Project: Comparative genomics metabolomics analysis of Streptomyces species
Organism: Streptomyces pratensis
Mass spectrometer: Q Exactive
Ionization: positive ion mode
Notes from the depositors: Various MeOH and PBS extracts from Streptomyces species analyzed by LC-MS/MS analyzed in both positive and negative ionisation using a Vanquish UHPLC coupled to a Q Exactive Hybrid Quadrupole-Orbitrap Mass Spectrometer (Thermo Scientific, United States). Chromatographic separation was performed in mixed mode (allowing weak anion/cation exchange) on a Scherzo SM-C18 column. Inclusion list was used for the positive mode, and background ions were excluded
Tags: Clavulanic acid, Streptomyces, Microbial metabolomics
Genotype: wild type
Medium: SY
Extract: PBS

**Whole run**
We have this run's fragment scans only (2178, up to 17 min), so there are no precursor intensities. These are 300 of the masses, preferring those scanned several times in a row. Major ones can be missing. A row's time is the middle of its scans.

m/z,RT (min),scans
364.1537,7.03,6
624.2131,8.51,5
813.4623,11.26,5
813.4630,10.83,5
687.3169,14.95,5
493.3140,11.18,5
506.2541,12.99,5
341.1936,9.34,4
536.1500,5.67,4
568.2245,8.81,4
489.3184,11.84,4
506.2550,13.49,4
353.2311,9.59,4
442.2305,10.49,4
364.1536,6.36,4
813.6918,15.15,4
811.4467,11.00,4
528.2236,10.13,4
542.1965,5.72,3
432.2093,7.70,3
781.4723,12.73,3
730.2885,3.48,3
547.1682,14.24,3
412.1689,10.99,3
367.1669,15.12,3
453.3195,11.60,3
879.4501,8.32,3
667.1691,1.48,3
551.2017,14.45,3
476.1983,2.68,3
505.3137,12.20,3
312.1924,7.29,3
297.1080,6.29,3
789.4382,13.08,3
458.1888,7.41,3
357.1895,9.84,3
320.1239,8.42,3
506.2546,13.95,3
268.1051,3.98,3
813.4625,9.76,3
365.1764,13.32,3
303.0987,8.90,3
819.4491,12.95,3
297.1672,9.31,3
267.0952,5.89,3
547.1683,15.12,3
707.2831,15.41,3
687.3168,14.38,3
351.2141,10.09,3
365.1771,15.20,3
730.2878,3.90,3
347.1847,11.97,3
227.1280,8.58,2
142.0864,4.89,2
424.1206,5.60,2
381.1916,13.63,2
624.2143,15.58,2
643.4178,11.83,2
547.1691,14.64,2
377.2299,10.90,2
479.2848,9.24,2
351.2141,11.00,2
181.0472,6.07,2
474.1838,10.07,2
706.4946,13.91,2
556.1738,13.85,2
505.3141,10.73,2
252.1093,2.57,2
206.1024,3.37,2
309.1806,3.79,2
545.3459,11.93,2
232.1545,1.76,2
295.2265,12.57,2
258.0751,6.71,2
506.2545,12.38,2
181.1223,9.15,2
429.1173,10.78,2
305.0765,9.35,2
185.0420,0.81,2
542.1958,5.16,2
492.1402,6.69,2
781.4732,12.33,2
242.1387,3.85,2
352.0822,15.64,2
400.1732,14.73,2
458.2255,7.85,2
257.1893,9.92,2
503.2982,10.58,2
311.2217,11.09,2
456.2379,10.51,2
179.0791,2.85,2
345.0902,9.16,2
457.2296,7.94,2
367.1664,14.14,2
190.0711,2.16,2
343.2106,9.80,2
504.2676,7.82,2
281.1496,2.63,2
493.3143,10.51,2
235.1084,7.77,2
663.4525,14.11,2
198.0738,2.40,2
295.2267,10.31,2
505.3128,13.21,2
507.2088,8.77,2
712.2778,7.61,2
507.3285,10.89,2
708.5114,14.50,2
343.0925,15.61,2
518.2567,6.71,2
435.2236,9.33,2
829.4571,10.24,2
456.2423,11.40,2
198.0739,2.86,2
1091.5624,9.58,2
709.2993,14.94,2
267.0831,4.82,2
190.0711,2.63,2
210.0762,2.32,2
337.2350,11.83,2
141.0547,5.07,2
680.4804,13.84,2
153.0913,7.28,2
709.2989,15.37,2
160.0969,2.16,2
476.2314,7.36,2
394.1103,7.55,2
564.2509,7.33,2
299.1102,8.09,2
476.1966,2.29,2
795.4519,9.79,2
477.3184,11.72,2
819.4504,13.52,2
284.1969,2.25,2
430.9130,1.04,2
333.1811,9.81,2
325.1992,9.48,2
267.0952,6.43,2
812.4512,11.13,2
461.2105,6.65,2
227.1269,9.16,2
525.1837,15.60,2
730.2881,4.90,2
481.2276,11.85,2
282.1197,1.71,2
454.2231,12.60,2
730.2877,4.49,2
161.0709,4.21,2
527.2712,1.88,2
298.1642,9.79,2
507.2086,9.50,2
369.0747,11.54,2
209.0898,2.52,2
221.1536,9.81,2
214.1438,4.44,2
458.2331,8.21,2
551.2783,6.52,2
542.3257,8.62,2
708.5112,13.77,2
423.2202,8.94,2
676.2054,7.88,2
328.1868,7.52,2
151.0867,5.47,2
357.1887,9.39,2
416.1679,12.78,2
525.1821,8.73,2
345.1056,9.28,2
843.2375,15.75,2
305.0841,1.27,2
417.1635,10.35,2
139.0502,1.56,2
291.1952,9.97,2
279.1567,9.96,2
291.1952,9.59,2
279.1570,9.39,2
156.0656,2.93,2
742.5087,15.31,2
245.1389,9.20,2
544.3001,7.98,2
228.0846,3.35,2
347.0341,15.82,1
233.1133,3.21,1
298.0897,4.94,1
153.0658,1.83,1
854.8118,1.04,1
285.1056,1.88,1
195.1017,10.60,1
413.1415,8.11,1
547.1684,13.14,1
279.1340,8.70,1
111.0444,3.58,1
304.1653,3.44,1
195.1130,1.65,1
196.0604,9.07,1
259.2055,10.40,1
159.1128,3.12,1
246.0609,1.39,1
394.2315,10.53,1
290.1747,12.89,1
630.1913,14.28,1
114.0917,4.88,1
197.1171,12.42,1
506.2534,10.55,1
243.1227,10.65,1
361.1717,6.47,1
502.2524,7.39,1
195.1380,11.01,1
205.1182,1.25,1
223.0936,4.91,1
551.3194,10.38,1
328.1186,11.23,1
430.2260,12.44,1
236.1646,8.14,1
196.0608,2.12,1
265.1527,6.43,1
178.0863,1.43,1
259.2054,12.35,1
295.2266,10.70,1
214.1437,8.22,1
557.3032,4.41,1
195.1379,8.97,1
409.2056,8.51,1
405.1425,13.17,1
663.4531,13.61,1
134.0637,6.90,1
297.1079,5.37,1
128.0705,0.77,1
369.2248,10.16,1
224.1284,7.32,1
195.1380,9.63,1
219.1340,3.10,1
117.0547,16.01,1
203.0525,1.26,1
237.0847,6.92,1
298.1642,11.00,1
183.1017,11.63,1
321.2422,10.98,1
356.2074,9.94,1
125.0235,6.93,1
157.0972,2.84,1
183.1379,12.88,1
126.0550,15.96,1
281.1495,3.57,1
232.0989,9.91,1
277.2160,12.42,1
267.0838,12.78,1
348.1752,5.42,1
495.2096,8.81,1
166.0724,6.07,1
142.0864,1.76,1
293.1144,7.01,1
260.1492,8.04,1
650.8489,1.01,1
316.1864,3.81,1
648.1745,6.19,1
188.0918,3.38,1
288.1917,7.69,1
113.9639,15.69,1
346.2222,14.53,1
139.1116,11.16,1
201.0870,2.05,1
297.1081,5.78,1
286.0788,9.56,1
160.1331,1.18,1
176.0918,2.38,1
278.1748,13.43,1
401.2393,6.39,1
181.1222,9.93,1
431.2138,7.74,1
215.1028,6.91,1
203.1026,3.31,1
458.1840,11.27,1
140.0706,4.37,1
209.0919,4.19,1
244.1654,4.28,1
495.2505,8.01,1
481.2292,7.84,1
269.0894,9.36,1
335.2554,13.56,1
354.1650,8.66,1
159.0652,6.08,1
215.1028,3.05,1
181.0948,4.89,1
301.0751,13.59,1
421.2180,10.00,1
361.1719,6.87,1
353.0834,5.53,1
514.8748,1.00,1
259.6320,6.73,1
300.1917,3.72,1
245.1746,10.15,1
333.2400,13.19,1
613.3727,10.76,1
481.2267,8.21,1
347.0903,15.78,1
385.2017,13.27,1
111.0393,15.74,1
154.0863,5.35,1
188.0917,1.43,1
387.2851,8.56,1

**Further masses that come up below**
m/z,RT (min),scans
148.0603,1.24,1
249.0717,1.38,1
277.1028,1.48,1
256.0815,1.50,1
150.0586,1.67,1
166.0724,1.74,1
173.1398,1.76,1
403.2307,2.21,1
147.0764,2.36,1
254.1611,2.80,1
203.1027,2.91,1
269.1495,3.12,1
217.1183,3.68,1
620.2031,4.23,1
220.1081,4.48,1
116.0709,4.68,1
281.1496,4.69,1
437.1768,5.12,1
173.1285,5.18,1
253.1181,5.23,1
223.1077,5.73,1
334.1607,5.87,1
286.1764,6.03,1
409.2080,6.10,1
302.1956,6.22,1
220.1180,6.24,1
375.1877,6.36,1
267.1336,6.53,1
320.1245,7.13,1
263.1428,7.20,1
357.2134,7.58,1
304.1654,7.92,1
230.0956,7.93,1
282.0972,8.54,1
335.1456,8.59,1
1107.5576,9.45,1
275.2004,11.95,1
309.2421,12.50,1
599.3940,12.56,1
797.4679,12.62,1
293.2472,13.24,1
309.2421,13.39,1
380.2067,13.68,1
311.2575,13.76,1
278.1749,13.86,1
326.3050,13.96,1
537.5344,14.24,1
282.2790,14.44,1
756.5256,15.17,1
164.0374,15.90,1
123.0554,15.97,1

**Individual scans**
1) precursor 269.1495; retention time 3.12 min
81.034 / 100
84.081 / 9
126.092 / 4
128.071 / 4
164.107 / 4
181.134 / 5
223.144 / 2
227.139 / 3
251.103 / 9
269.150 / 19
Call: Level 2: C13H20N2O4 | [M+H]+ | C(CCNCc1ccco1)CC(NC(C)=O)C(=O)O.
Peak assignments: 269.150: C13H21N2O4+ precursor | 227.139: C11H19N2O3+ (loss of C2H2O) | 223.144: C12H19N2O2+ (loss of CH2O2) | 181.134: C10H17N2O+ (loss of C3H4O3) | 164.107: C10H14NO+ | 128.071: C6H10NO2+ | 126.092: C7H12NO+ | 84.081: C5H10N+ | 81.034: C5H5O+

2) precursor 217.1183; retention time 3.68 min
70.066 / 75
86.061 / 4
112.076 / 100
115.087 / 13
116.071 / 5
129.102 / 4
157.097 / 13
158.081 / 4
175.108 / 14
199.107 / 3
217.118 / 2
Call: [M+H]+ of 2,5-Bis(acetylamino)pentanoic acid (C9H16N2O4); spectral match. CC(=O)NCCCC(NC(C)=O)C(=O)O. Class: Organic acids and derivatives / Carboxylic acids and derivatives.
Peak assignments: 217.118: C9H17N2O4+ precursor | 175.108: C7H15N2O3+ (loss of C2H2O) | 158.081: C7H12NO3+ (loss of C2H5NO) | 157.097: C7H13N2O2+ (loss of C2H4O2) | 129.102: C6H13N2O+ (loss of C3H4O3) | 116.071: C5H10NO2+ | 115.087: C5H11N2O+ | 112.076: C6H10NO+ | 70.066: C4H8N+

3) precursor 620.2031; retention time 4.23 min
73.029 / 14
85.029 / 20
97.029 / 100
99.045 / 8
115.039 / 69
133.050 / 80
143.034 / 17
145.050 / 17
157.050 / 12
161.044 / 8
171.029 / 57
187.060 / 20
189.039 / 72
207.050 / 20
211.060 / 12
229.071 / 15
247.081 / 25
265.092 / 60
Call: [M+NH4]+ of C22H34O19; a weak lead is Ribocitrin, O=C(O)CCC(CC(=O)O)(OC1OC(CO)C(OC2OC(CO)C(O)C2OC2OC(CO)C(O)C2O)C1O)C(=O)O or something close to it. Class: Organooxygen compounds.
Peak assignments: 265.092: C10H17O8+ | 247.081: C10H15O7+ | 229.071: C10H13O6+ | 211.060: C10H11O5+ | 207.050: C7H11O7+ | 189.039: C7H9O6+ | 187.060: C8H11O5+ | 171.029: C7H7O5+ | 161.044: C6H9O5+ | 157.050: C7H9O4+ | 145.050: C6H9O4+ | 143.034: C6H7O4+ | 133.050: C5H9O4+ | 115.039: C5H7O3+ | 99.045: C5H7O2+ | 97.029: C5H5O2+ | 85.029: C4H5O2+ | 73.029: C3H5O2+
Candidates for C22H34O19 [M+NH4]+, with the chance of each: 0.26 Ribocitrin, O=C(O)CCC(CC(=O)O)(OC1OC(CO)C(OC2OC(CO)C(O)C2OC2OC(CO)C(O)C2O)C1O)C(=O)O | 0.11 O=C(O)CCC(CC(=O)O)(OC1OC(CO)C(OC2OC(CO)C(O)C2O)C1OC1OC(CO)C(O)C1O)C(=O)O | 0.63 not listed

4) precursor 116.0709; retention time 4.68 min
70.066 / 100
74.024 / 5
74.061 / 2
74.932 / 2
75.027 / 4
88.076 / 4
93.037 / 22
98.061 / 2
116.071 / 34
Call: Likely Proline, O=C(O)C1CCCN1 or a close isomer (C5H9NO2, [M+H]+).
Peak assignments: 116.071: C5H10NO2+ precursor | 88.076: C4H10NO+ (loss of CO) | 74.024: C2H4NO2+ (loss of C3H6) | 70.066: C4H8N+ (loss of CH2O2)
Candidates for C5H9NO2 [M+H]+, with the chance of each: 0.18 Proline, O=C(O)C1CCCN1 | 0.82 not listed

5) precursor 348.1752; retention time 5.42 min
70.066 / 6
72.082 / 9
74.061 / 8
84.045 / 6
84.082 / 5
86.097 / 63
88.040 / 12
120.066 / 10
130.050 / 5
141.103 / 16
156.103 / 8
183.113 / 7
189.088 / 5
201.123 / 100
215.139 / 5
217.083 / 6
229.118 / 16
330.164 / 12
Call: [M+H]+ of C14H25N3O7; a weak lead is Ile-Asp-Thr, CCC(C)C(N)C(=O)NC(CC(=O)O)C(=O)NC(C(=O)O)C(C)O or something close to it. Class: Polypeptides.
Peak assignments: 229.118: C10H17N2O4+ | 217.083: C8H13N2O5+ | 215.139: C10H19N2O3+ | 201.123: C9H17N2O3+ | 189.088: C7H13N2O4+ | 183.113: C9H15N2O2+ | 156.103: C8H14NO2+ | 141.103: C7H13N2O+ | 130.050: C5H8NO3+ | 120.066: C4H10NO3+ | 88.040: C3H6NO2+ | 86.097: C5H12N+ | 84.082: C5H10N+ | 84.045: C4H6NO+ | 74.061: C3H8NO+ | 72.082: C4H10N+ | 70.066: C4H8N+
Candidates for C14H25N3O7 [M+H]+, with the chance of each: 0.18 Ile-Asp-Thr, CCC(C)C(N)C(=O)NC(CC(=O)O)C(=O)NC(C(=O)O)C(C)O | 0.05 Leu-Asp-Thr, CC(C)CC(N)C(=O)NC(CC(=O)O)C(=O)NC(C(=O)O)C(C)O | 0.77 not listed

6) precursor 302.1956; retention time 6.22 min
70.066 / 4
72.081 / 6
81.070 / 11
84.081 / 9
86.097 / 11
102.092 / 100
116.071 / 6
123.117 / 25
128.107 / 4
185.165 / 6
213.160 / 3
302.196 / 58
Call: [M+H]+ of C15H27NO5; best candidate, uncertain: CC1(C)CC(OC(=O)CCC(=O)O)CC(C)(C)N1CCO.
Peak assignments: 302.196: C15H28NO5+ precursor | 128.107: C7H14NO+ | 123.117: C9H15+ | 116.071: C5H10NO2+ | 102.092: C5H12NO+ | 86.097: C5H12N+ | 84.081: C5H10N+ | 81.070: C6H9+ | 72.081: C4H10N+
Candidates for C15H27NO5 [M+H]+, with the chance of each: 0.63 CC1(C)CC(OC(=O)CCC(=O)O)CC(C)(C)N1CCO | 0.05 CC1(C)CC(O)CC(C)(C)N1CCOC(=O)CCC(=O)O | 0.04 CCON1C(C)(C)CC(OC(=O)CCC(=O)O)CC1(C)C | 0.03 CC(O)N1C(C)(C)CC(OC(=O)CCC(=O)O)CC1(C)C | 0.25 not listed

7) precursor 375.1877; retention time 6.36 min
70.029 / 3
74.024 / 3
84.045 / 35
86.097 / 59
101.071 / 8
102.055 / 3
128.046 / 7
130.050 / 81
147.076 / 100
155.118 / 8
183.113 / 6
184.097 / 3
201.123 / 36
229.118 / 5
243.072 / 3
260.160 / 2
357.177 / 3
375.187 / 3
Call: [M+H]+ of C15H26N4O7; a weak lead is Asp-Ile-Gln, CCC(C)C(NC(=O)C(N)CC(=O)O)C(=O)NC(CCC(N)=O)C(=O)O or something close to it. Class: Polypeptides.
Peak assignments: 375.187: C15H27N4O7+ precursor | 229.118: C10H17N2O4+ | 201.123: C9H17N2O3+ | 183.113: C9H15N2O2+ | 155.118: C8H15N2O+ | 147.076: C5H11N2O3+ | 130.050: C5H8NO3+ | 128.046: C4H6N3O2+ | 101.071: C4H9N2O+ | 86.097: C5H12N+ | 84.045: C4H6NO+
Candidates for C15H26N4O7 [M+H]+, with the chance of each: 0.37 Asp-Ile-Gln, CCC(C)C(NC(=O)C(N)CC(=O)O)C(=O)NC(CCC(N)=O)C(=O)O | 0.63 not listed

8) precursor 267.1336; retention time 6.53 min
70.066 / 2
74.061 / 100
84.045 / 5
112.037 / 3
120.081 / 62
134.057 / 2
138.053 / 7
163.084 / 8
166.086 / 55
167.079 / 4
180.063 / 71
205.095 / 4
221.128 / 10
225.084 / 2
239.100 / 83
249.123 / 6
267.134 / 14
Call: Likely H-Thr-Phe-OH, CC(O)C(N)C(=O)NC(Cc1ccccc1)C(=O)O or a close isomer (C13H18N2O4, [M+H]+). Class: Carboxylic acids and derivatives.
Peak assignments: 267.134: C13H19N2O4+ precursor | 249.123: C13H17N2O3+ (loss of H2O) | 221.128: C12H17N2O2+ (loss of CH2O2) | 166.086: C9H12NO2+ | 120.081: C8H10N+ | 84.045: C4H6NO+ | 74.061: C3H8NO+

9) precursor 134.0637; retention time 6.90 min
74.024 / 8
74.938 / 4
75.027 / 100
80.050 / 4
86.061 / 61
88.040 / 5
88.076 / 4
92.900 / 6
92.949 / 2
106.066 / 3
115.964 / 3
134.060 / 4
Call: [M+H]+ of C5H11NOS; best candidate, uncertain: N-(2-methylsulfanylethyl)acetamide, CSCCNC(C)=O.
Peak assignments: 86.061: C4H8NO+ (loss of CH4S) | 80.050: C5H6N+ | 75.027: C3H7S+ (loss of C2H5NO)
Candidates for C5H11NOS [M+H]+, with the chance of each: 0.55 N-(2-methylsulfanylethyl)acetamide, CSCCNC(C)=O | 0.45 not listed

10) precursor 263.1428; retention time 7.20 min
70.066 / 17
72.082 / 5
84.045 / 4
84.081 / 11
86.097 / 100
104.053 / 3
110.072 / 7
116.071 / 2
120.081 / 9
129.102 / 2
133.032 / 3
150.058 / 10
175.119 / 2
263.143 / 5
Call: [M+H]+ of C11H22N2O3S; a weak lead is Leu-met, CSCCC(NC(=O)C(N)CC(C)C)C(=O)O or something close to it. Class: Carboxylic acids and derivatives.
Peak assignments: 263.143: C11H23N2O3S+ precursor | 150.058: C5H12NO2S+ | 120.081: C8H10N+ | 86.097: C5H12N+ | 84.081: C5H10N+ | 84.045: C4H6NO+ | 72.082: C4H10N+ | 70.066: C4H8N+

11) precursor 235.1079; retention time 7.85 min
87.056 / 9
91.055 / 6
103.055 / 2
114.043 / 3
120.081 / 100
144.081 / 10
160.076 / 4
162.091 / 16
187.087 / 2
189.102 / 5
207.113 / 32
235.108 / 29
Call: [M+H]+ of C12H14N2O3; a weak lead is CYCLO(-PHE-SER), O=C1NC(Cc2ccccc2)C(=O)NC1CO or something close to it. Class: Carboxylic acids and derivatives.
Peak assignments: 235.108: C12H15N2O3+ precursor | 207.113: C11H15N2O2+ (loss of CO) | 189.102: C11H13N2O+ (loss of CH2O2) | 162.091: C10H12NO+ (loss of C2H3NO2) | 160.076: C10H10NO+ (loss of C2H5NO2) | 144.081: C10H10N+ (loss of C2H5NO3) | 120.081: C8H10N+ | 91.055: C7H7+ | 87.056: C3H7N2O+

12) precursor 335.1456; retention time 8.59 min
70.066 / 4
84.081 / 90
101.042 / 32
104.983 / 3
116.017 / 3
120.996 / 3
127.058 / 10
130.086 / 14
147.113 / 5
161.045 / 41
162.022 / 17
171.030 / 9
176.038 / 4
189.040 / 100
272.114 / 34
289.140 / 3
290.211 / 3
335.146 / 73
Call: [M+H]+ of C14H26N2O3S2, probably Lipoyllysine, NC(CCCCNC(=O)CCCCC1CCSS1)C(=O)O. Class: Dithiolanes.
Peak assignments: 335.146: C14H27N2O3S2+ precursor | 272.114: C13H22NOS2+ (loss of CH5NO2) | 189.040: C8H13OS2+ | 176.038: C6H10NO3S+ | 171.030: C8H11S2+ | 162.022: C5H8NO3S+ | 161.045: C7H13S2+ | 147.113: C6H15N2O2+ | 130.086: C6H12NO2+ | 127.058: C7H11S+ | 101.042: C5H9S+ | 84.081: C5H10N+ | 70.066: C4H8N+
Candidates for C14H26N2O3S2 [M+H]+, with the chance of each: 0.72 Lipoyllysine, NC(CCCCNC(=O)CCCCC1CCSS1)C(=O)O | 0.04 6-amino-2-[5-(dithiolan-3-yl)pentanoylamino]hexanoic acid, NCCCCC(NC(=O)CCCCC1CCSS1)C(=O)O | 0.24 not listed

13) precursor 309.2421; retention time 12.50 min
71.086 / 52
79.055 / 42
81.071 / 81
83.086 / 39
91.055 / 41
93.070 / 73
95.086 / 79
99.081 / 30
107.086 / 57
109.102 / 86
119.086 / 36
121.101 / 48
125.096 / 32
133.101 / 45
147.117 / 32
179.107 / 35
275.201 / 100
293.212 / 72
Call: Tentatively the lipid MG 16:2 (C19H34O4, [M+H-H2O]+).
Peak assignments: 293.212: C18H29O3+ (loss of CH4) | 275.201: C18H27O2+ | 179.107: C11H15O2+ | 147.117: C11H15+ | 133.101: C10H13+ | 125.096: C8H13O+ | 121.101: C9H13+ | 119.086: C9H11+ | 109.102: C8H13+ | 107.086: C8H11+ | 99.081: C6H11O+ | 95.086: C7H11+ | 93.070: C7H9+ | 91.055: C7H7+ | 83.086: C6H11+ | 81.071: C6H9+ | 79.055: C6H7+ | 71.086: C5H11+

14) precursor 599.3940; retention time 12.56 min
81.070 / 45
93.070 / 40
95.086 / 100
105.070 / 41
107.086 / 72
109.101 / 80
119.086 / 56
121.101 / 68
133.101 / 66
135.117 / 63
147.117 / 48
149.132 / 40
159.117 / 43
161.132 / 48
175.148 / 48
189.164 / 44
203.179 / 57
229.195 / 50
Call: [M+H-2H2O]+ of C36H58O9; a weak lead is soyasapogenol B 3-O-beta-glucuronide, CC1(C)CC(O)C2(C)CCC3(C)C(=CCC4C5(C)CCC(OC6OC(C(=O)O)C(O)C(O)C6O)C(C)(CO)C5CCC43C)C2C1 or something close to it.
Peak assignments: 229.195: C17H25+ | 203.179: C15H23+ | 189.164: C14H21+ | 175.148: C13H19+ | 161.132: C12H17+ | 159.117: C12H15+ | 149.132: C11H17+ | 147.117: C11H15+ | 135.117: C10H15+ | 133.101: C10H13+ | 121.101: C9H13+ | 119.086: C9H11+ | 109.101: C8H13+ | 107.086: C8H11+ | 105.070: C8H9+ | 95.086: C7H11+ | 93.070: C7H9+ | 81.070: C6H9+
Candidates for C36H58O9 [M+H-2H2O]+, with the chance of each: 0.24 soyasapogenol B 3-O-beta-glucuronide, CC1(C)CC(O)C2(C)CCC3(C)C(=CCC4C5(C)CCC(OC6OC(C(=O)O)C(O)C(O)C6O)C(C)(CO)C5CCC43C)C2C1 | 0.76 not listed

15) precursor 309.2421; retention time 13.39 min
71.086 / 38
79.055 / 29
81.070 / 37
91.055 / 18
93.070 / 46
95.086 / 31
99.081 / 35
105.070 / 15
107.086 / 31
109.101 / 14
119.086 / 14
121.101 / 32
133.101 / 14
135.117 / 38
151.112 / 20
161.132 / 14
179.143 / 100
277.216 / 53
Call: Tentatively the lipid FA 18:3;O methyl ester (C19H32O3, [M+H]+).
Peak assignments: 277.216: C18H29O2+ (loss of CH4O) | 179.143: C12H19O+ | 161.132: C12H17+ | 151.112: C10H15O+ | 135.117: C10H15+ | 133.101: C10H13+ | 121.101: C9H13+ | 119.086: C9H11+ | 109.101: C8H13+ | 107.086: C8H11+ | 105.070: C8H9+ | 99.081: C6H11O+ | 95.086: C7H11+ | 93.070: C7H9+ | 91.055: C7H7+ | 81.070: C6H9+ | 79.055: C6H7+ | 71.086: C5H11+

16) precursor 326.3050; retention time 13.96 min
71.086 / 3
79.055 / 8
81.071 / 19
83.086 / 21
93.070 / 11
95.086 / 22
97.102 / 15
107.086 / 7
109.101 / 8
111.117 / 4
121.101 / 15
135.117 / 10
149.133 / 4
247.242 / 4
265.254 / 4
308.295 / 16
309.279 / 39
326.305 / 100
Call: Tentatively the lipid NAE 18:1 (C20H39NO2, [M+H]+).
Peak assignments: 326.305: C20H40NO2+ precursor | 309.279: C20H37O2+ (loss of NH3) | 308.295: C20H38NO+ (loss of H2O) | 247.242: C18H31+ | 149.133: C11H17+ | 135.117: C10H15+ | 121.101: C9H13+ | 111.117: C8H15+ | 109.101: C8H13+ | 107.086: C8H11+ | 97.102: C7H13+ | 95.086: C7H11+ | 93.070: C7H9+ | 83.086: C6H11+ | 81.071: C6H9+ | 79.055: C6H7+ | 71.086: C5H11+

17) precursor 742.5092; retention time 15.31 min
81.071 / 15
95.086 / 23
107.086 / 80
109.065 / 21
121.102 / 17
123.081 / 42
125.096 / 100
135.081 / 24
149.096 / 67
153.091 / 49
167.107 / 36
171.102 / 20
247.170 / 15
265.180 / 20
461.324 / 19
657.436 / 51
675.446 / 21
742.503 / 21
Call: [M+NH4]+ of C40H68O11; best candidate, uncertain: Nigericin, COC1CC(CC2CCC(C)C(C(C)C(=O)O)O2)OC2(OC(C)(C3CCC(C)(C4OC(C5OC(O)(CO)C(C)CC5C)CC4C)O3)CC2C)C1C.
Peak assignments: 742.503: C40H72NO11+ precursor | 675.446: C39H63O9+ | 657.436: C39H61O8+ | 265.180: C16H25O3+ | 247.170: C16H23O2+ | 171.102: C9H15O3+ | 167.107: C10H15O2+ | 153.091: C9H13O2+ | 149.096: C10H13O+ | 135.081: C9H11O+ | 125.096: C8H13O+ | 123.081: C8H11O+ | 121.102: C9H13+ | 109.065: C7H9O+ | 107.086: C8H11+ | 95.086: C7H11+ | 81.071: C6H9+
Candidates for C40H68O11 [M+NH4]+, with the chance of each: 0.53 Nigericin, COC1CC(CC2CCC(C)C(C(C)C(=O)O)O2)OC2(OC(C)(C3CCC(C)(C4OC(C5OC(O)(CO)C(C)CC5C)CC4C)O3)CC2C)C1C | 0.12 Abierixin, COC1CC(CC(O)CCC(C)C=C(C)C(=O)O)OC2(OC(C)(C3CCC(C)(C4OC(C5OC(O)(CO)C(C)CC5C)CC4C)O3)CC2C)C1C | 0.04 CC1CC(C)C(O)(CO)OC1C1CC(C)C(C2(C)CCC(C3(C)CC(C)C4(OC(CC5CCC(C)C(C(C)C(=O)O)O5)CC(CO)C4C)O3)O2)O1 | 0.31 not listed

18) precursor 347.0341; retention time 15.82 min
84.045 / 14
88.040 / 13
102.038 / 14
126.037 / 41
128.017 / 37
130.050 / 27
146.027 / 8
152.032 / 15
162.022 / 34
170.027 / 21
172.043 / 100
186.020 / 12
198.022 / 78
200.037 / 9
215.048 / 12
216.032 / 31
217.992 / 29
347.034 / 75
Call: [M+Na]+ of C10H16N2O6S2, probably N,N'-Diacetyl-L-cystine, CC(=O)NC(CSSCC(NC(C)=O)C(=O)O)C(=O)O. Class: Carboxylic acids and derivatives. This ion alone may not settle the call.
Peak assignments: 347.034: C10H16N2NaO6S2+ precursor | 217.992: C5H9NNaO3S2+ | 216.032: C8H10NO4S+ | 215.048: C8H11N2O3S+ | 200.037: C8H10NO3S+ | 198.022: C8H8NO3S+ | 172.043: C7H10NO2S+ | 170.027: C7H8NO2S+ | 162.022: C5H8NO3S+ | 152.032: C5H7NNaO3+ | 146.027: C5H8NO2S+ | 130.050: C5H8NO3+ | 128.017: C5H6NOS+ | 126.037: C6H8NS+ | 102.038: C4H8NS+ | 88.040: C3H6NO2+ | 84.045: C4H6NO+

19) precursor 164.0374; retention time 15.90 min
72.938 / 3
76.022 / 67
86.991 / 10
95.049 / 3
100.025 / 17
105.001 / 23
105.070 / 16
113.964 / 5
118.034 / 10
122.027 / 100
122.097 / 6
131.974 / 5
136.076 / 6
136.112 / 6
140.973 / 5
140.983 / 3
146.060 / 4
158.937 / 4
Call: [M+H]+ of C5H9NO3S; best candidate, uncertain: N-acetyl-l-cysteine, CC(=O)NC(CS)C(=O)O. This spectrum alone may not be enough to confirm it.
Peak assignments: 122.027: C3H8NO2S+ (loss of C2H2O) | 105.001: C3H5O2S+ (loss of C2H5NO) | 86.991: C3H3OS+ (loss of C2H7NO2) | 76.022: C2H6NS+ (loss of C3H4O3)
Candidates for C5H9NO3S [M+H]+, with the chance of each: 0.60 N-acetyl-l-cysteine, CC(=O)NC(CS)C(=O)O | 0.40 not listed

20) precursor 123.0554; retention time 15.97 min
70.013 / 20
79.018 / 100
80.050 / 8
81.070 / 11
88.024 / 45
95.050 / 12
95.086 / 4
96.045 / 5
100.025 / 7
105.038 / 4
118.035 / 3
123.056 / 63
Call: [M+H]+ of C6H6N2O; best candidate, uncertain: Nicotinamide, NC(=O)c1cccnc1. Class: Pyridines and derivatives.
Peak assignments: 123.056: C6H7N2O+ precursor | 96.045: C5H6NO+ (loss of HCN) | 80.050: C5H6N+ (loss of HNCO) | 79.018: C5H3O+ (loss of CH4N2)
Candidates for C6H6N2O [M+H]+, with the chance of each: 0.51 Nicotinamide, NC(=O)c1cccnc1 | 0.49 not listed

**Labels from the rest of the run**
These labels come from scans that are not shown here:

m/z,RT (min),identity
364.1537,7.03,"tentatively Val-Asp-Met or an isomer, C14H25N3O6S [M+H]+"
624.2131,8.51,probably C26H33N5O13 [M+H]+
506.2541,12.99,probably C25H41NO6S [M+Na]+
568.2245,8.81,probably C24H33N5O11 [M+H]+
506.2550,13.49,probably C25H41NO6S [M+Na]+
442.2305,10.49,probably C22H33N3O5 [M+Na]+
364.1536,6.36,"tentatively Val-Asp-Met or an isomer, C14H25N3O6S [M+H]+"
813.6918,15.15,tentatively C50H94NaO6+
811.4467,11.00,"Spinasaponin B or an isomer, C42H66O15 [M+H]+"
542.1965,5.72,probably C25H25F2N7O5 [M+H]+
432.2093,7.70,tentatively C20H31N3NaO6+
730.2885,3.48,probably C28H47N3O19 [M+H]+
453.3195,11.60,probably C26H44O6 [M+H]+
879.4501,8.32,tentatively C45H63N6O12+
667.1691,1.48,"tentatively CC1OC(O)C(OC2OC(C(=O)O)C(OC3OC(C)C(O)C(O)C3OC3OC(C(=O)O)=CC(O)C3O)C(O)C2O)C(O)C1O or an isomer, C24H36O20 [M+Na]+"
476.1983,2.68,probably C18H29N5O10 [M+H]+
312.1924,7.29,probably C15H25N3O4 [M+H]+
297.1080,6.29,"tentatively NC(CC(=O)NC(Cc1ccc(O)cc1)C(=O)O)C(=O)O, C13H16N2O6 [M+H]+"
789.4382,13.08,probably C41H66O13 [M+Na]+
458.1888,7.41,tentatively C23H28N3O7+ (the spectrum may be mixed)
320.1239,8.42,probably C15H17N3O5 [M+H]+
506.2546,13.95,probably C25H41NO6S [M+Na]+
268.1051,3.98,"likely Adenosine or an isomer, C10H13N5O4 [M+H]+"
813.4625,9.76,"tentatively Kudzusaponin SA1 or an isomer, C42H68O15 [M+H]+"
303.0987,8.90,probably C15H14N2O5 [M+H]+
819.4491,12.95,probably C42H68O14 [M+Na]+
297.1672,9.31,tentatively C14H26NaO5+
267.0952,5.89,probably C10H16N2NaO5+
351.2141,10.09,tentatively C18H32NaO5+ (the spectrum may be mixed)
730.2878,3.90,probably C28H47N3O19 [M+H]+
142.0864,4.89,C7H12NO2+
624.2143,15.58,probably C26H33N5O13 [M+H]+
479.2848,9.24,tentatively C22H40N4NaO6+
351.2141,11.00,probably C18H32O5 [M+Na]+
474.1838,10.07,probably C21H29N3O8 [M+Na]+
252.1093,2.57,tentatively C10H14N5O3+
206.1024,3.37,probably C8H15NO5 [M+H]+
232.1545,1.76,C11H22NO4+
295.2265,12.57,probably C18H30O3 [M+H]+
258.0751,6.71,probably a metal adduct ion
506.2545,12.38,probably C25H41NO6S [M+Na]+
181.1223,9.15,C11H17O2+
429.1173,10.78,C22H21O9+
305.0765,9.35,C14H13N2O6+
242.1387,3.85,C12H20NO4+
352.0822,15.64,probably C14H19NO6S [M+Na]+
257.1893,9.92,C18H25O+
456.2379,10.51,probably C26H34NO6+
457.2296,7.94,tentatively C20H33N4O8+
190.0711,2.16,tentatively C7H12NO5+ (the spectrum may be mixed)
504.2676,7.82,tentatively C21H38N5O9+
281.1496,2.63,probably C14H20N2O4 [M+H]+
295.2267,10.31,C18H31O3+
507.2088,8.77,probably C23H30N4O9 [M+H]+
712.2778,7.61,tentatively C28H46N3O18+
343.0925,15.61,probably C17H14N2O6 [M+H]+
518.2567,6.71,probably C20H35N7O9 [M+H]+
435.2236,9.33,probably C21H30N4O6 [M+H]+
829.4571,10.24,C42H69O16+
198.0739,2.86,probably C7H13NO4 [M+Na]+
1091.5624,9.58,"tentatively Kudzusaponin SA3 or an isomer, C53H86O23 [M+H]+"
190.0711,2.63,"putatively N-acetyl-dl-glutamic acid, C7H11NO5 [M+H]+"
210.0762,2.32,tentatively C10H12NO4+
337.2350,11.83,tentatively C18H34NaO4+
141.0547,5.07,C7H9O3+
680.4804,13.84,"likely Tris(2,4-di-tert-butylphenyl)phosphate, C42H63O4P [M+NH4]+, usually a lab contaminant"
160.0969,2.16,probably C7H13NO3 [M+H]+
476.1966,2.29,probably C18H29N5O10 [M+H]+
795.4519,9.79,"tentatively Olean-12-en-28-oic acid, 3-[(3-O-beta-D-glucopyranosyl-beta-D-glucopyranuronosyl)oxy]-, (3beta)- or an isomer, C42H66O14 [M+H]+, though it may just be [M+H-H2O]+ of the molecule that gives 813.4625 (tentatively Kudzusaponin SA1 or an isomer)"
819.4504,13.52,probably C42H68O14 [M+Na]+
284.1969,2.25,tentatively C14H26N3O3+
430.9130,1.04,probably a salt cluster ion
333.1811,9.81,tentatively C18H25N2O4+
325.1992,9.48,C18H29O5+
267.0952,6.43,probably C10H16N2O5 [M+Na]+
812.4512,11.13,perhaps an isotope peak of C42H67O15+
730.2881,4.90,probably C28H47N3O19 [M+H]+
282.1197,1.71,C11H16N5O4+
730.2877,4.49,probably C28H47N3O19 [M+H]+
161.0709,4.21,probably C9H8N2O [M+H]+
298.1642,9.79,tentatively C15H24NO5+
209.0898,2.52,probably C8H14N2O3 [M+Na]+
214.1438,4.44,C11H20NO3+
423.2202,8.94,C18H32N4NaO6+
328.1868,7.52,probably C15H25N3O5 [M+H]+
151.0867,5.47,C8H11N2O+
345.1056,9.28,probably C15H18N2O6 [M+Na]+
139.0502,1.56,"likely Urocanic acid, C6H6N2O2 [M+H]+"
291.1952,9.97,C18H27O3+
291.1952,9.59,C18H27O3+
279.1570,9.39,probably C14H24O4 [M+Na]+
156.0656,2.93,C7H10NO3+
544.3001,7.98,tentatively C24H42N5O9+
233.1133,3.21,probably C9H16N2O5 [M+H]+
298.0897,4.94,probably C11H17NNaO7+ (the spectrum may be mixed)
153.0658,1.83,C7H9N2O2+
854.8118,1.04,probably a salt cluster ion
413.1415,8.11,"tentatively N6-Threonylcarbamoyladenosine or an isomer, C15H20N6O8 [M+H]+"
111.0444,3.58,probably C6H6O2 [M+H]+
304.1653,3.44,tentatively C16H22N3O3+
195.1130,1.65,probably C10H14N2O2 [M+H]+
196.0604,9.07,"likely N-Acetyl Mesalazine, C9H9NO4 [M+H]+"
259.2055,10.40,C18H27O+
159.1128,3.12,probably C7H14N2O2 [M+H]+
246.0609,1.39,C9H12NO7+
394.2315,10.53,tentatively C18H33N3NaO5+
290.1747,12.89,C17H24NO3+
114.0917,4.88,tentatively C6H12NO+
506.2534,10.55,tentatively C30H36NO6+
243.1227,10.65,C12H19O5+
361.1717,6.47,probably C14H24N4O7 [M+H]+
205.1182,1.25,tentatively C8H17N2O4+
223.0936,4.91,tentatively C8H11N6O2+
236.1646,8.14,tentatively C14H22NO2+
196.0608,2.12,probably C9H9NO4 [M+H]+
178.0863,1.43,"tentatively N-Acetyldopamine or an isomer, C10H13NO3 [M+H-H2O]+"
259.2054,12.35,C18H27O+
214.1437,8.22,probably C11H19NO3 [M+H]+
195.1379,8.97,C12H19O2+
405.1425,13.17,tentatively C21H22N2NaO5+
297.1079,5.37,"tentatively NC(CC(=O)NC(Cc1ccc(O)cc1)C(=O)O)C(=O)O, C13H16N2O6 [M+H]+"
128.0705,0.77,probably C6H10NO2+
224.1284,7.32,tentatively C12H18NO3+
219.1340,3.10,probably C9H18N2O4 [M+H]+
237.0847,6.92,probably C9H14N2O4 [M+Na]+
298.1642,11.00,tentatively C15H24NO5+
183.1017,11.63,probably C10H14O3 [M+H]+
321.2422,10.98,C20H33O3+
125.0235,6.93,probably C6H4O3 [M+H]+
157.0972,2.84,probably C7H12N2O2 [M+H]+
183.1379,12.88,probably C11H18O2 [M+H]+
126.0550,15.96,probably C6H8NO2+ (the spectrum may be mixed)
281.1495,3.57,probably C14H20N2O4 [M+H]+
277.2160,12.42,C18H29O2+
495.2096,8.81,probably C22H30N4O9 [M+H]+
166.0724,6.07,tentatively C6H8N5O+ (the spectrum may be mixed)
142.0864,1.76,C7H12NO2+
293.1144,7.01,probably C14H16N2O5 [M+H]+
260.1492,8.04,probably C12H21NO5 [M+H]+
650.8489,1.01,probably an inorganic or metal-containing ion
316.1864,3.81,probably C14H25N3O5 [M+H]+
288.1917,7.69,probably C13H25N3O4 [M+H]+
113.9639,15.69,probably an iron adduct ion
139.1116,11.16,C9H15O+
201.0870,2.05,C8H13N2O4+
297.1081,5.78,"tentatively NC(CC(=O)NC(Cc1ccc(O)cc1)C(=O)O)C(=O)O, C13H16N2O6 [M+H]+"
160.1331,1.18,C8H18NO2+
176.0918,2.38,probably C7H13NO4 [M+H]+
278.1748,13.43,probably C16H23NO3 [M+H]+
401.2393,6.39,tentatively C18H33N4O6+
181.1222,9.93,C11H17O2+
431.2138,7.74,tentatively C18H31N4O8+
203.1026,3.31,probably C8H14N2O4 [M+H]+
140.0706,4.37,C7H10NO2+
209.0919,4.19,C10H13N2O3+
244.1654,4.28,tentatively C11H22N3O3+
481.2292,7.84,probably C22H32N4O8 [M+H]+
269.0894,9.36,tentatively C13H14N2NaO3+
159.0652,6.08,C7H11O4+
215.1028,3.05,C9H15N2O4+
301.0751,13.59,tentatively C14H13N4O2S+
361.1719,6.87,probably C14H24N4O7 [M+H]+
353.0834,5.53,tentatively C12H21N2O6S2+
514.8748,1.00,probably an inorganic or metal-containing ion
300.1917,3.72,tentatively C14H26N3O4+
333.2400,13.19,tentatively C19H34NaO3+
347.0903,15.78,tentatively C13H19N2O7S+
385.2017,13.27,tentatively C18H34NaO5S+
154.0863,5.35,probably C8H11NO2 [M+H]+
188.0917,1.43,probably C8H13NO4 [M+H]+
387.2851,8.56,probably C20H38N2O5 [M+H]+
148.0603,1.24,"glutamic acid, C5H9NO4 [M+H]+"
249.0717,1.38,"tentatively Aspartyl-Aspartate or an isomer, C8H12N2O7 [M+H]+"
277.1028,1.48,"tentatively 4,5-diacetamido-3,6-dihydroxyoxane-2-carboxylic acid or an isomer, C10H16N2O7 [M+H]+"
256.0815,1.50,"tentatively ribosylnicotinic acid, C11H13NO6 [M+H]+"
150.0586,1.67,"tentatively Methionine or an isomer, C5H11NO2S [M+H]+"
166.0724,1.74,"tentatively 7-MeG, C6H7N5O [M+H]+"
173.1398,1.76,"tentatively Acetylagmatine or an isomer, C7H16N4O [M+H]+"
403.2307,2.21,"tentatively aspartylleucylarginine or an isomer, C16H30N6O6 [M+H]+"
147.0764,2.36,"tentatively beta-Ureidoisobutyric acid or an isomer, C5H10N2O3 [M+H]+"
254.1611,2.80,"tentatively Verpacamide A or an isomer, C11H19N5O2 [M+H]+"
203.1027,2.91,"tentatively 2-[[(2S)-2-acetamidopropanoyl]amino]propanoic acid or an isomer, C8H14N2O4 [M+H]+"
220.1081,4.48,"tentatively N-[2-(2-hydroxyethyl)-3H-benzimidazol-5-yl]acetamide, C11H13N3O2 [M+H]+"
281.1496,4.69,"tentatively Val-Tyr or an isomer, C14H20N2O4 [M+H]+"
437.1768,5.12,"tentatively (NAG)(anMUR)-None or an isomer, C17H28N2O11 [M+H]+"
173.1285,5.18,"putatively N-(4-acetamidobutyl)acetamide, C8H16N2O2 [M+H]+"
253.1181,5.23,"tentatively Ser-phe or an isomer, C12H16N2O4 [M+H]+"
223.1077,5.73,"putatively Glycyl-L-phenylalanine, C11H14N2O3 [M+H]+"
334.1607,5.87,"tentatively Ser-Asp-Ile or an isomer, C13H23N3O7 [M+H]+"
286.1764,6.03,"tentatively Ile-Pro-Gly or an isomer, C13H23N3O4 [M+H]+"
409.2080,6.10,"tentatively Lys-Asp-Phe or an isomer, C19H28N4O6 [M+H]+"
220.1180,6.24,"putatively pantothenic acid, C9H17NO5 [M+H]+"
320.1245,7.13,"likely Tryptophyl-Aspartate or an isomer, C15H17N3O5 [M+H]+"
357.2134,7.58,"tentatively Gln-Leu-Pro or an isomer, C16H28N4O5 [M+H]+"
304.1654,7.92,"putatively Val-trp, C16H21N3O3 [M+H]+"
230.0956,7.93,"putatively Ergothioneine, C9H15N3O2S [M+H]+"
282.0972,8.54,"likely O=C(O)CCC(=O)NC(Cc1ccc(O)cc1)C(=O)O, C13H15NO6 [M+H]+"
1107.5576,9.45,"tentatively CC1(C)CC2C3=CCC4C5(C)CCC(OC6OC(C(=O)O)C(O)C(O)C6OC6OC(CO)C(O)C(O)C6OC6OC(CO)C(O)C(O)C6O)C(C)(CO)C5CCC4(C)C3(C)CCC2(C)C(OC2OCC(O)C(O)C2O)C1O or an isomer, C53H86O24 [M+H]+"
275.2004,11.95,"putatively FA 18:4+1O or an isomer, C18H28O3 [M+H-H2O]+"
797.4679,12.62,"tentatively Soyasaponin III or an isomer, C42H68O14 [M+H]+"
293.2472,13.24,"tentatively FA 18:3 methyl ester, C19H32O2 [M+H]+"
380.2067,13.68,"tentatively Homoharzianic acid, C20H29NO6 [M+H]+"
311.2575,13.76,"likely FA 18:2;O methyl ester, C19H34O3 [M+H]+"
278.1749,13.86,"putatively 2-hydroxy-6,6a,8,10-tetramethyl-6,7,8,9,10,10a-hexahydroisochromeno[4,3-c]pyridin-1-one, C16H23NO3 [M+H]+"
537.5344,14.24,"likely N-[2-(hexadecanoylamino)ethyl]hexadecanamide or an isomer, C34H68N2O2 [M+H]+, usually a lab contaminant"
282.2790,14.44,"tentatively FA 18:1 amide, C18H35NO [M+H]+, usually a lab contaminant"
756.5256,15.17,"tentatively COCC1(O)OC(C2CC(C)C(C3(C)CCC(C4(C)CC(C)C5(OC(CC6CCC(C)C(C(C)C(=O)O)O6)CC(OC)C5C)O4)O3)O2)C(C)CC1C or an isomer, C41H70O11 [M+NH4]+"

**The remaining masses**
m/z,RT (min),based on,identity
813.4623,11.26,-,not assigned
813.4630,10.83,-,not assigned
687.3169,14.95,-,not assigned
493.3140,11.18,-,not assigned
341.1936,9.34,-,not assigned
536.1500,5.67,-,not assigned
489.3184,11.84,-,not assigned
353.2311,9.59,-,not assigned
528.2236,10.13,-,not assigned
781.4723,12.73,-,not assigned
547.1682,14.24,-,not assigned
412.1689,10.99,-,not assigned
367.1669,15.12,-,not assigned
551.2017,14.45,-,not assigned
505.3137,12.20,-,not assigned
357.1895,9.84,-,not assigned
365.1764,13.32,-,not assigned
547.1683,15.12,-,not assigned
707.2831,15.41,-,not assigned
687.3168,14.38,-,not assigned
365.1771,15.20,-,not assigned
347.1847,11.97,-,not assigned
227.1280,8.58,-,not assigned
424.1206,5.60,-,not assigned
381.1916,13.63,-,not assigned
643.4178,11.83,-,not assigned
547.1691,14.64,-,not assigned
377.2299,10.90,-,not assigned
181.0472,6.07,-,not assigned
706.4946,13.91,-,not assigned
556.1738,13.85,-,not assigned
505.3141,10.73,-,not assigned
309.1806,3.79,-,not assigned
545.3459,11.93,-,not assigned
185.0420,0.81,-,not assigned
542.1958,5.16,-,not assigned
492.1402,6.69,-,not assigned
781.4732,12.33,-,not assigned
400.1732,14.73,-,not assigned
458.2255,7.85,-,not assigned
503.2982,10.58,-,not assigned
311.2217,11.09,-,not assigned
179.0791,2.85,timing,probably [M+Na]+ of the molecule that gives 157.0972 (C7H12N2O2)
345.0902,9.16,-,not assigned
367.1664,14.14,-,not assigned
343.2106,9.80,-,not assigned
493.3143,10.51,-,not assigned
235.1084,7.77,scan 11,"tentatively CYCLO(-PHE-SER) or an isomer, C12H14N2O3 [M+H]+"
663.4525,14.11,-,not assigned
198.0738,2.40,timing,probably [M+Na]+ of the molecule that gives 176.0918 (C7H13NO4)
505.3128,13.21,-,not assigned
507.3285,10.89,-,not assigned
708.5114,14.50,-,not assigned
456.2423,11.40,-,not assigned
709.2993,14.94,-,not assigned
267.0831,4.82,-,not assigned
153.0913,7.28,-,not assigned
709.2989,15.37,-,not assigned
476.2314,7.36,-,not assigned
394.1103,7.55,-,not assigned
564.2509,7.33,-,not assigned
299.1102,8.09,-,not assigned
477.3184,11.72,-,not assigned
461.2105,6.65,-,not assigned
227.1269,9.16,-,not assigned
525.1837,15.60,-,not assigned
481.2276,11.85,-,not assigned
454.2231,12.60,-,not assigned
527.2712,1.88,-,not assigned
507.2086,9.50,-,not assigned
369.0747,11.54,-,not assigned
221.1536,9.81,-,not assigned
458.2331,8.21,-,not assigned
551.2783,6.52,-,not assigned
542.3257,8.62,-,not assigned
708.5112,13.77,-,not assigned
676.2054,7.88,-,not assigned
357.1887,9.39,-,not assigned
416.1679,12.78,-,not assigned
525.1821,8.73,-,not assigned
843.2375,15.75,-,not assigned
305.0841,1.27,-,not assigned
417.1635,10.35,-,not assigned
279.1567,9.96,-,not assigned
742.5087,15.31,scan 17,"tentatively Nigericin, C40H68O11 [M+NH4]+"
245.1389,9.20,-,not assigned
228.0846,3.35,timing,probably [M+Na]+ of the molecule that gives 206.1024 (C8H15NO5)
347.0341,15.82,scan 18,"likely N,N'-Diacetyl-L-cystine, C10H16N2O6S2 [M+Na]+"
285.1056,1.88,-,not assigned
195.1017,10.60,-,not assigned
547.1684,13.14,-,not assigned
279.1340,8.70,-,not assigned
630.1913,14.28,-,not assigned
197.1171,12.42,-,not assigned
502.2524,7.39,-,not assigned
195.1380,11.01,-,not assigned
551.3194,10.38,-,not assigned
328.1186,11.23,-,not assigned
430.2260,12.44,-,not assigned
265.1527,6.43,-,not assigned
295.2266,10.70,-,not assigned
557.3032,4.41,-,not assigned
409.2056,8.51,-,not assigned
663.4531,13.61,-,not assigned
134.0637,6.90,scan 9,"tentatively N-(2-methylsulfanylethyl)acetamide, C5H11NOS [M+H]+"
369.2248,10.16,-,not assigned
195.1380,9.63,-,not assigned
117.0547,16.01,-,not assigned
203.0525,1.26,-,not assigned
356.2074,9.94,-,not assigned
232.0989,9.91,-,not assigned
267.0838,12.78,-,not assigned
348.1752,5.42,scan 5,"tentatively Ile-Asp-Thr or an isomer, C14H25N3O7 [M+H]+"
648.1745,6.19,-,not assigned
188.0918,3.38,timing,probably [M+H-H2O]+ of the molecule that gives 206.1024 (C8H15NO5)
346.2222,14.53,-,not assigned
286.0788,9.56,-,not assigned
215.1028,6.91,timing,probably [M+H]+ of the molecule that gives 237.0847 (C9H14N2O4)
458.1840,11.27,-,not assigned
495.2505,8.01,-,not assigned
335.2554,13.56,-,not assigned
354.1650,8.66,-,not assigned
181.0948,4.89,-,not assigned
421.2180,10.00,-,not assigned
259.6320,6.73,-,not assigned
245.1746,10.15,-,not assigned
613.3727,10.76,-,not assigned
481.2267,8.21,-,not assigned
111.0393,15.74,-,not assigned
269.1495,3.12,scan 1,"putatively CC(=O)NC(CCCCNCc1ccco1)C(=O)O, C13H20N2O4 [M+H]+"
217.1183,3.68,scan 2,"putatively 2,5-Bis(acetylamino)pentanoic acid, C9H16N2O4 [M+H]+"
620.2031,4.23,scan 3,"tentatively Ribocitrin or an isomer, C22H34O19 [M+NH4]+"
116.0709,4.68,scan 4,"likely Proline or an isomer, C5H9NO2 [M+H]+"
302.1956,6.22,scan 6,"tentatively CC1(C)CC(OC(=O)CCC(=O)O)CC(C)(C)N1CCO, C15H27NO5 [M+H]+, usually a lab contaminant"
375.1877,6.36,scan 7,"tentatively Asp-Ile-Gln or an isomer, C15H26N4O7 [M+H]+"
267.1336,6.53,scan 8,"likely H-Thr-Phe-OH or an isomer, C13H18N2O4 [M+H]+"
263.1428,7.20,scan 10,"tentatively Leu-met or an isomer, C11H22N2O3S [M+H]+"
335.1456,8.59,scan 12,"likely Lipoyllysine, C14H26N2O3S2 [M+H]+"
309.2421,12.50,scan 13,"tentatively MG 16:2, C19H34O4 [M+H-H2O]+"
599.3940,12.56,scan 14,"tentatively soyasapogenol B 3-O-beta-glucuronide or an isomer, C36H58O9 [M+H-2H2O]+"
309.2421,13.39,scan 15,"tentatively FA 18:3;O methyl ester, C19H32O3 [M+H]+"
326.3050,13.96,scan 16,"tentatively NAE 18:1, C20H39NO2 [M+H]+"
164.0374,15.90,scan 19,"tentatively N-acetyl-l-cysteine, C5H9NO3S [M+H]+"
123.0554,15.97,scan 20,"tentatively Nicotinamide, C6H6N2O [M+H]+"

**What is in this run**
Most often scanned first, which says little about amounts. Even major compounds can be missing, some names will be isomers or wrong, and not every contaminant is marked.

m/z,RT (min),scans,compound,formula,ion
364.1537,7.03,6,tentatively Val-Asp-Met or an isomer,C14H25N3O6S,[M+H]+
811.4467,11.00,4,Spinasaponin B or an isomer,C42H66O15,[M+H]+
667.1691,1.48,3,tentatively CC1OC(O)C(OC2OC(C(=O)O)C(OC3OC(C)C(O)C(O)C3OC3OC(C(=O)O)=CC(O)C3O)C(O)C2O)C(O)C1O or an isomer,C24H36O20,[M+Na]+
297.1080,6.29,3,tentatively NC(CC(=O)NC(Cc1ccc(O)cc1)C(=O)O)C(=O)O,C13H16N2O6,[M+H]+
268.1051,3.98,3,likely Adenosine or an isomer,C10H13N5O4,[M+H]+
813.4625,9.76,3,tentatively Kudzusaponin SA1 or an isomer,C42H68O15,[M+H]+
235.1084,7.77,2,tentatively CYCLO(-PHE-SER) or an isomer,C12H14N2O3,[M+H]+
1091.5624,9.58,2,tentatively Kudzusaponin SA3 or an isomer,C53H86O23,[M+H]+
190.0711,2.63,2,putatively N-acetyl-dl-glutamic acid,C7H11NO5,[M+H]+
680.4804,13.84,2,"likely Tris(2,4-di-tert-butylphenyl)phosphate, usually a lab contaminant",C42H63O4P,[M+NH4]+
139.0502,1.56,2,likely Urocanic acid,C6H6N2O2,[M+H]+
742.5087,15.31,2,tentatively Nigericin,C40H68O11,[M+NH4]+
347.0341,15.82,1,"likely N,N'-Diacetyl-L-cystine",C10H16N2O6S2,[M+Na]+
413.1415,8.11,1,tentatively N6-Threonylcarbamoyladenosine or an isomer,C15H20N6O8,[M+H]+
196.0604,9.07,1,likely N-Acetyl Mesalazine,C9H9NO4,[M+H]+
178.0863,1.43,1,tentatively N-Acetyldopamine or an isomer,C10H13NO3,[M+H-H2O]+
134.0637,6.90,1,tentatively N-(2-methylsulfanylethyl)acetamide,C5H11NOS,[M+H]+
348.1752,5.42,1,tentatively Ile-Asp-Thr or an isomer,C14H25N3O7,[M+H]+
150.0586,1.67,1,tentatively Methionine or an isomer,C5H11NO2S,[M+H]+
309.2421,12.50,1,tentatively MG 16:2,C19H34O4,[M+H-H2O]+
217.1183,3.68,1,"putatively 2,5-Bis(acetylamino)pentanoic acid",C9H16N2O4,[M+H]+
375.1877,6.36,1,tentatively Asp-Ile-Gln or an isomer,C15H26N4O7,[M+H]+
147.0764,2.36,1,tentatively beta-Ureidoisobutyric acid or an isomer,C5H10N2O3,[M+H]+
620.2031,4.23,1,tentatively Ribocitrin or an isomer,C22H34O19,[M+NH4]+
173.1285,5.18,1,putatively N-(4-acetamidobutyl)acetamide,C8H16N2O2,[M+H]+
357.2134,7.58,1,tentatively Gln-Leu-Pro or an isomer,C16H28N4O5,[M+H]+
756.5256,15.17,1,tentatively COCC1(O)OC(C2CC(C)C(C3(C)CCC(C4(C)CC(C)C5(OC(CC6CCC(C)C(C(C)C(=O)O)O6)CC(OC)C5C)O4)O3)O2)C(C)CC1C or an isomer,C41H70O11,[M+NH4]+
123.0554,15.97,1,tentatively Nicotinamide,C6H6N2O,[M+H]+
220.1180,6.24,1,putatively pantothenic acid,C9H17NO5,[M+H]+
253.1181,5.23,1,tentatively Ser-phe or an isomer,C12H16N2O4,[M+H]+
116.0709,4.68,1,likely Proline or an isomer,C5H9NO2,[M+H]+
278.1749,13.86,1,"putatively 2-hydroxy-6,6a,8,10-tetramethyl-6,7,8,9,10,10a-hexahydroisochromeno[4,3-c]pyridin-1-one",C16H23NO3,[M+H]+
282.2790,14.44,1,"tentatively FA 18:1 amide, usually a lab contaminant",C18H35NO,[M+H]+
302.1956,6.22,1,"tentatively CC1(C)CC(OC(=O)CCC(=O)O)CC(C)(C)N1CCO, usually a lab contaminant",C15H27NO5,[M+H]+
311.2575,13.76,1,likely FA 18:2;O methyl ester,C19H34O3,[M+H]+
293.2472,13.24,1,tentatively FA 18:3 methyl ester,C19H32O2,[M+H]+
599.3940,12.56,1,tentatively soyasapogenol B 3-O-beta-glucuronide or an isomer,C36H58O9,[M+H-2H2O]+
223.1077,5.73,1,putatively Glycyl-L-phenylalanine,C11H14N2O3,[M+H]+
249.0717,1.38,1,tentatively Aspartyl-Aspartate or an isomer,C8H12N2O7,[M+H]+
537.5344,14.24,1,"likely N-[2-(hexadecanoylamino)ethyl]hexadecanamide or an isomer, usually a lab contaminant",C34H68N2O2,[M+H]+
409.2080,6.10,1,tentatively Lys-Asp-Phe or an isomer,C19H28N4O6,[M+H]+
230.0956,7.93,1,putatively Ergothioneine,C9H15N3O2S,[M+H]+
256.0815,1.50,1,tentatively ribosylnicotinic acid,C11H13NO6,[M+H]+
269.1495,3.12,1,putatively CC(=O)NC(CCCCNCc1ccco1)C(=O)O,C13H20N2O4,[M+H]+
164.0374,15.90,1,tentatively N-acetyl-l-cysteine,C5H9NO3S,[M+H]+
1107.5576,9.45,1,tentatively CC1(C)CC2C3=CCC4C5(C)CCC(OC6OC(C(=O)O)C(O)C(O)C6OC6OC(CO)C(O)C(O)C6OC6OC(CO)C(O)C(O)C6O)C(C)(CO)C5CCC4(C)C3(C)CCC2(C)C(OC2OCC(O)C(O)C2O)C1O or an isomer,C53H86O24,[M+H]+
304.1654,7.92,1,putatively Val-trp,C16H21N3O3,[M+H]+
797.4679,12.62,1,tentatively Soyasaponin III or an isomer,C42H68O14,[M+H]+
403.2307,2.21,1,tentatively aspartylleucylarginine or an isomer,C16H30N6O6,[M+H]+
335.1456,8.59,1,likely Lipoyllysine,C14H26N2O3S2,[M+H]+
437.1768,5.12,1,tentatively (NAG)(anMUR)-None or an isomer,C17H28N2O11,[M+H]+
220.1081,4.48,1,tentatively N-[2-(2-hydroxyethyl)-3H-benzimidazol-5-yl]acetamide,C11H13N3O2,[M+H]+
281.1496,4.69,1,tentatively Val-Tyr or an isomer,C14H20N2O4,[M+H]+
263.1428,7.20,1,tentatively Leu-met or an isomer,C11H22N2O3S,[M+H]+
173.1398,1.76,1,tentatively Acetylagmatine or an isomer,C7H16N4O,[M+H]+
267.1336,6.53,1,likely H-Thr-Phe-OH or an isomer,C13H18N2O4,[M+H]+
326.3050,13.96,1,tentatively NAE 18:1,C20H39NO2,[M+H]+
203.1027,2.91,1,tentatively 2-[[(2S)-2-acetamidopropanoyl]amino]propanoic acid or an isomer,C8H14N2O4,[M+H]+
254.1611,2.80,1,tentatively Verpacamide A or an isomer,C11H19N5O2,[M+H]+
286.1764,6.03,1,tentatively Ile-Pro-Gly or an isomer,C13H23N3O4,[M+H]+
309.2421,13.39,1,tentatively FA 18:3;O methyl ester,C19H32O3,[M+H]+
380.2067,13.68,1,tentatively Homoharzianic acid,C20H29NO6,[M+H]+
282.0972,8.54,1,likely O=C(O)CCC(=O)NC(Cc1ccc(O)cc1)C(=O)O,C13H15NO6,[M+H]+
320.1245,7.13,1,likely Tryptophyl-Aspartate or an isomer,C15H17N3O5,[M+H]+
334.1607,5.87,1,tentatively Ser-Asp-Ile or an isomer,C13H23N3O7,[M+H]+
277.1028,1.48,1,"tentatively 4,5-diacetamido-3,6-dihydroxyoxane-2-carboxylic acid or an isomer",C10H16N2O7,[M+H]+
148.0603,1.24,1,glutamic acid,C5H9NO4,[M+H]+
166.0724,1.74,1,tentatively 7-MeG,C6H7N5O,[M+H]+
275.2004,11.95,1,putatively FA 18:4+1O or an isomer,C18H28O3,[M+H-H2O]+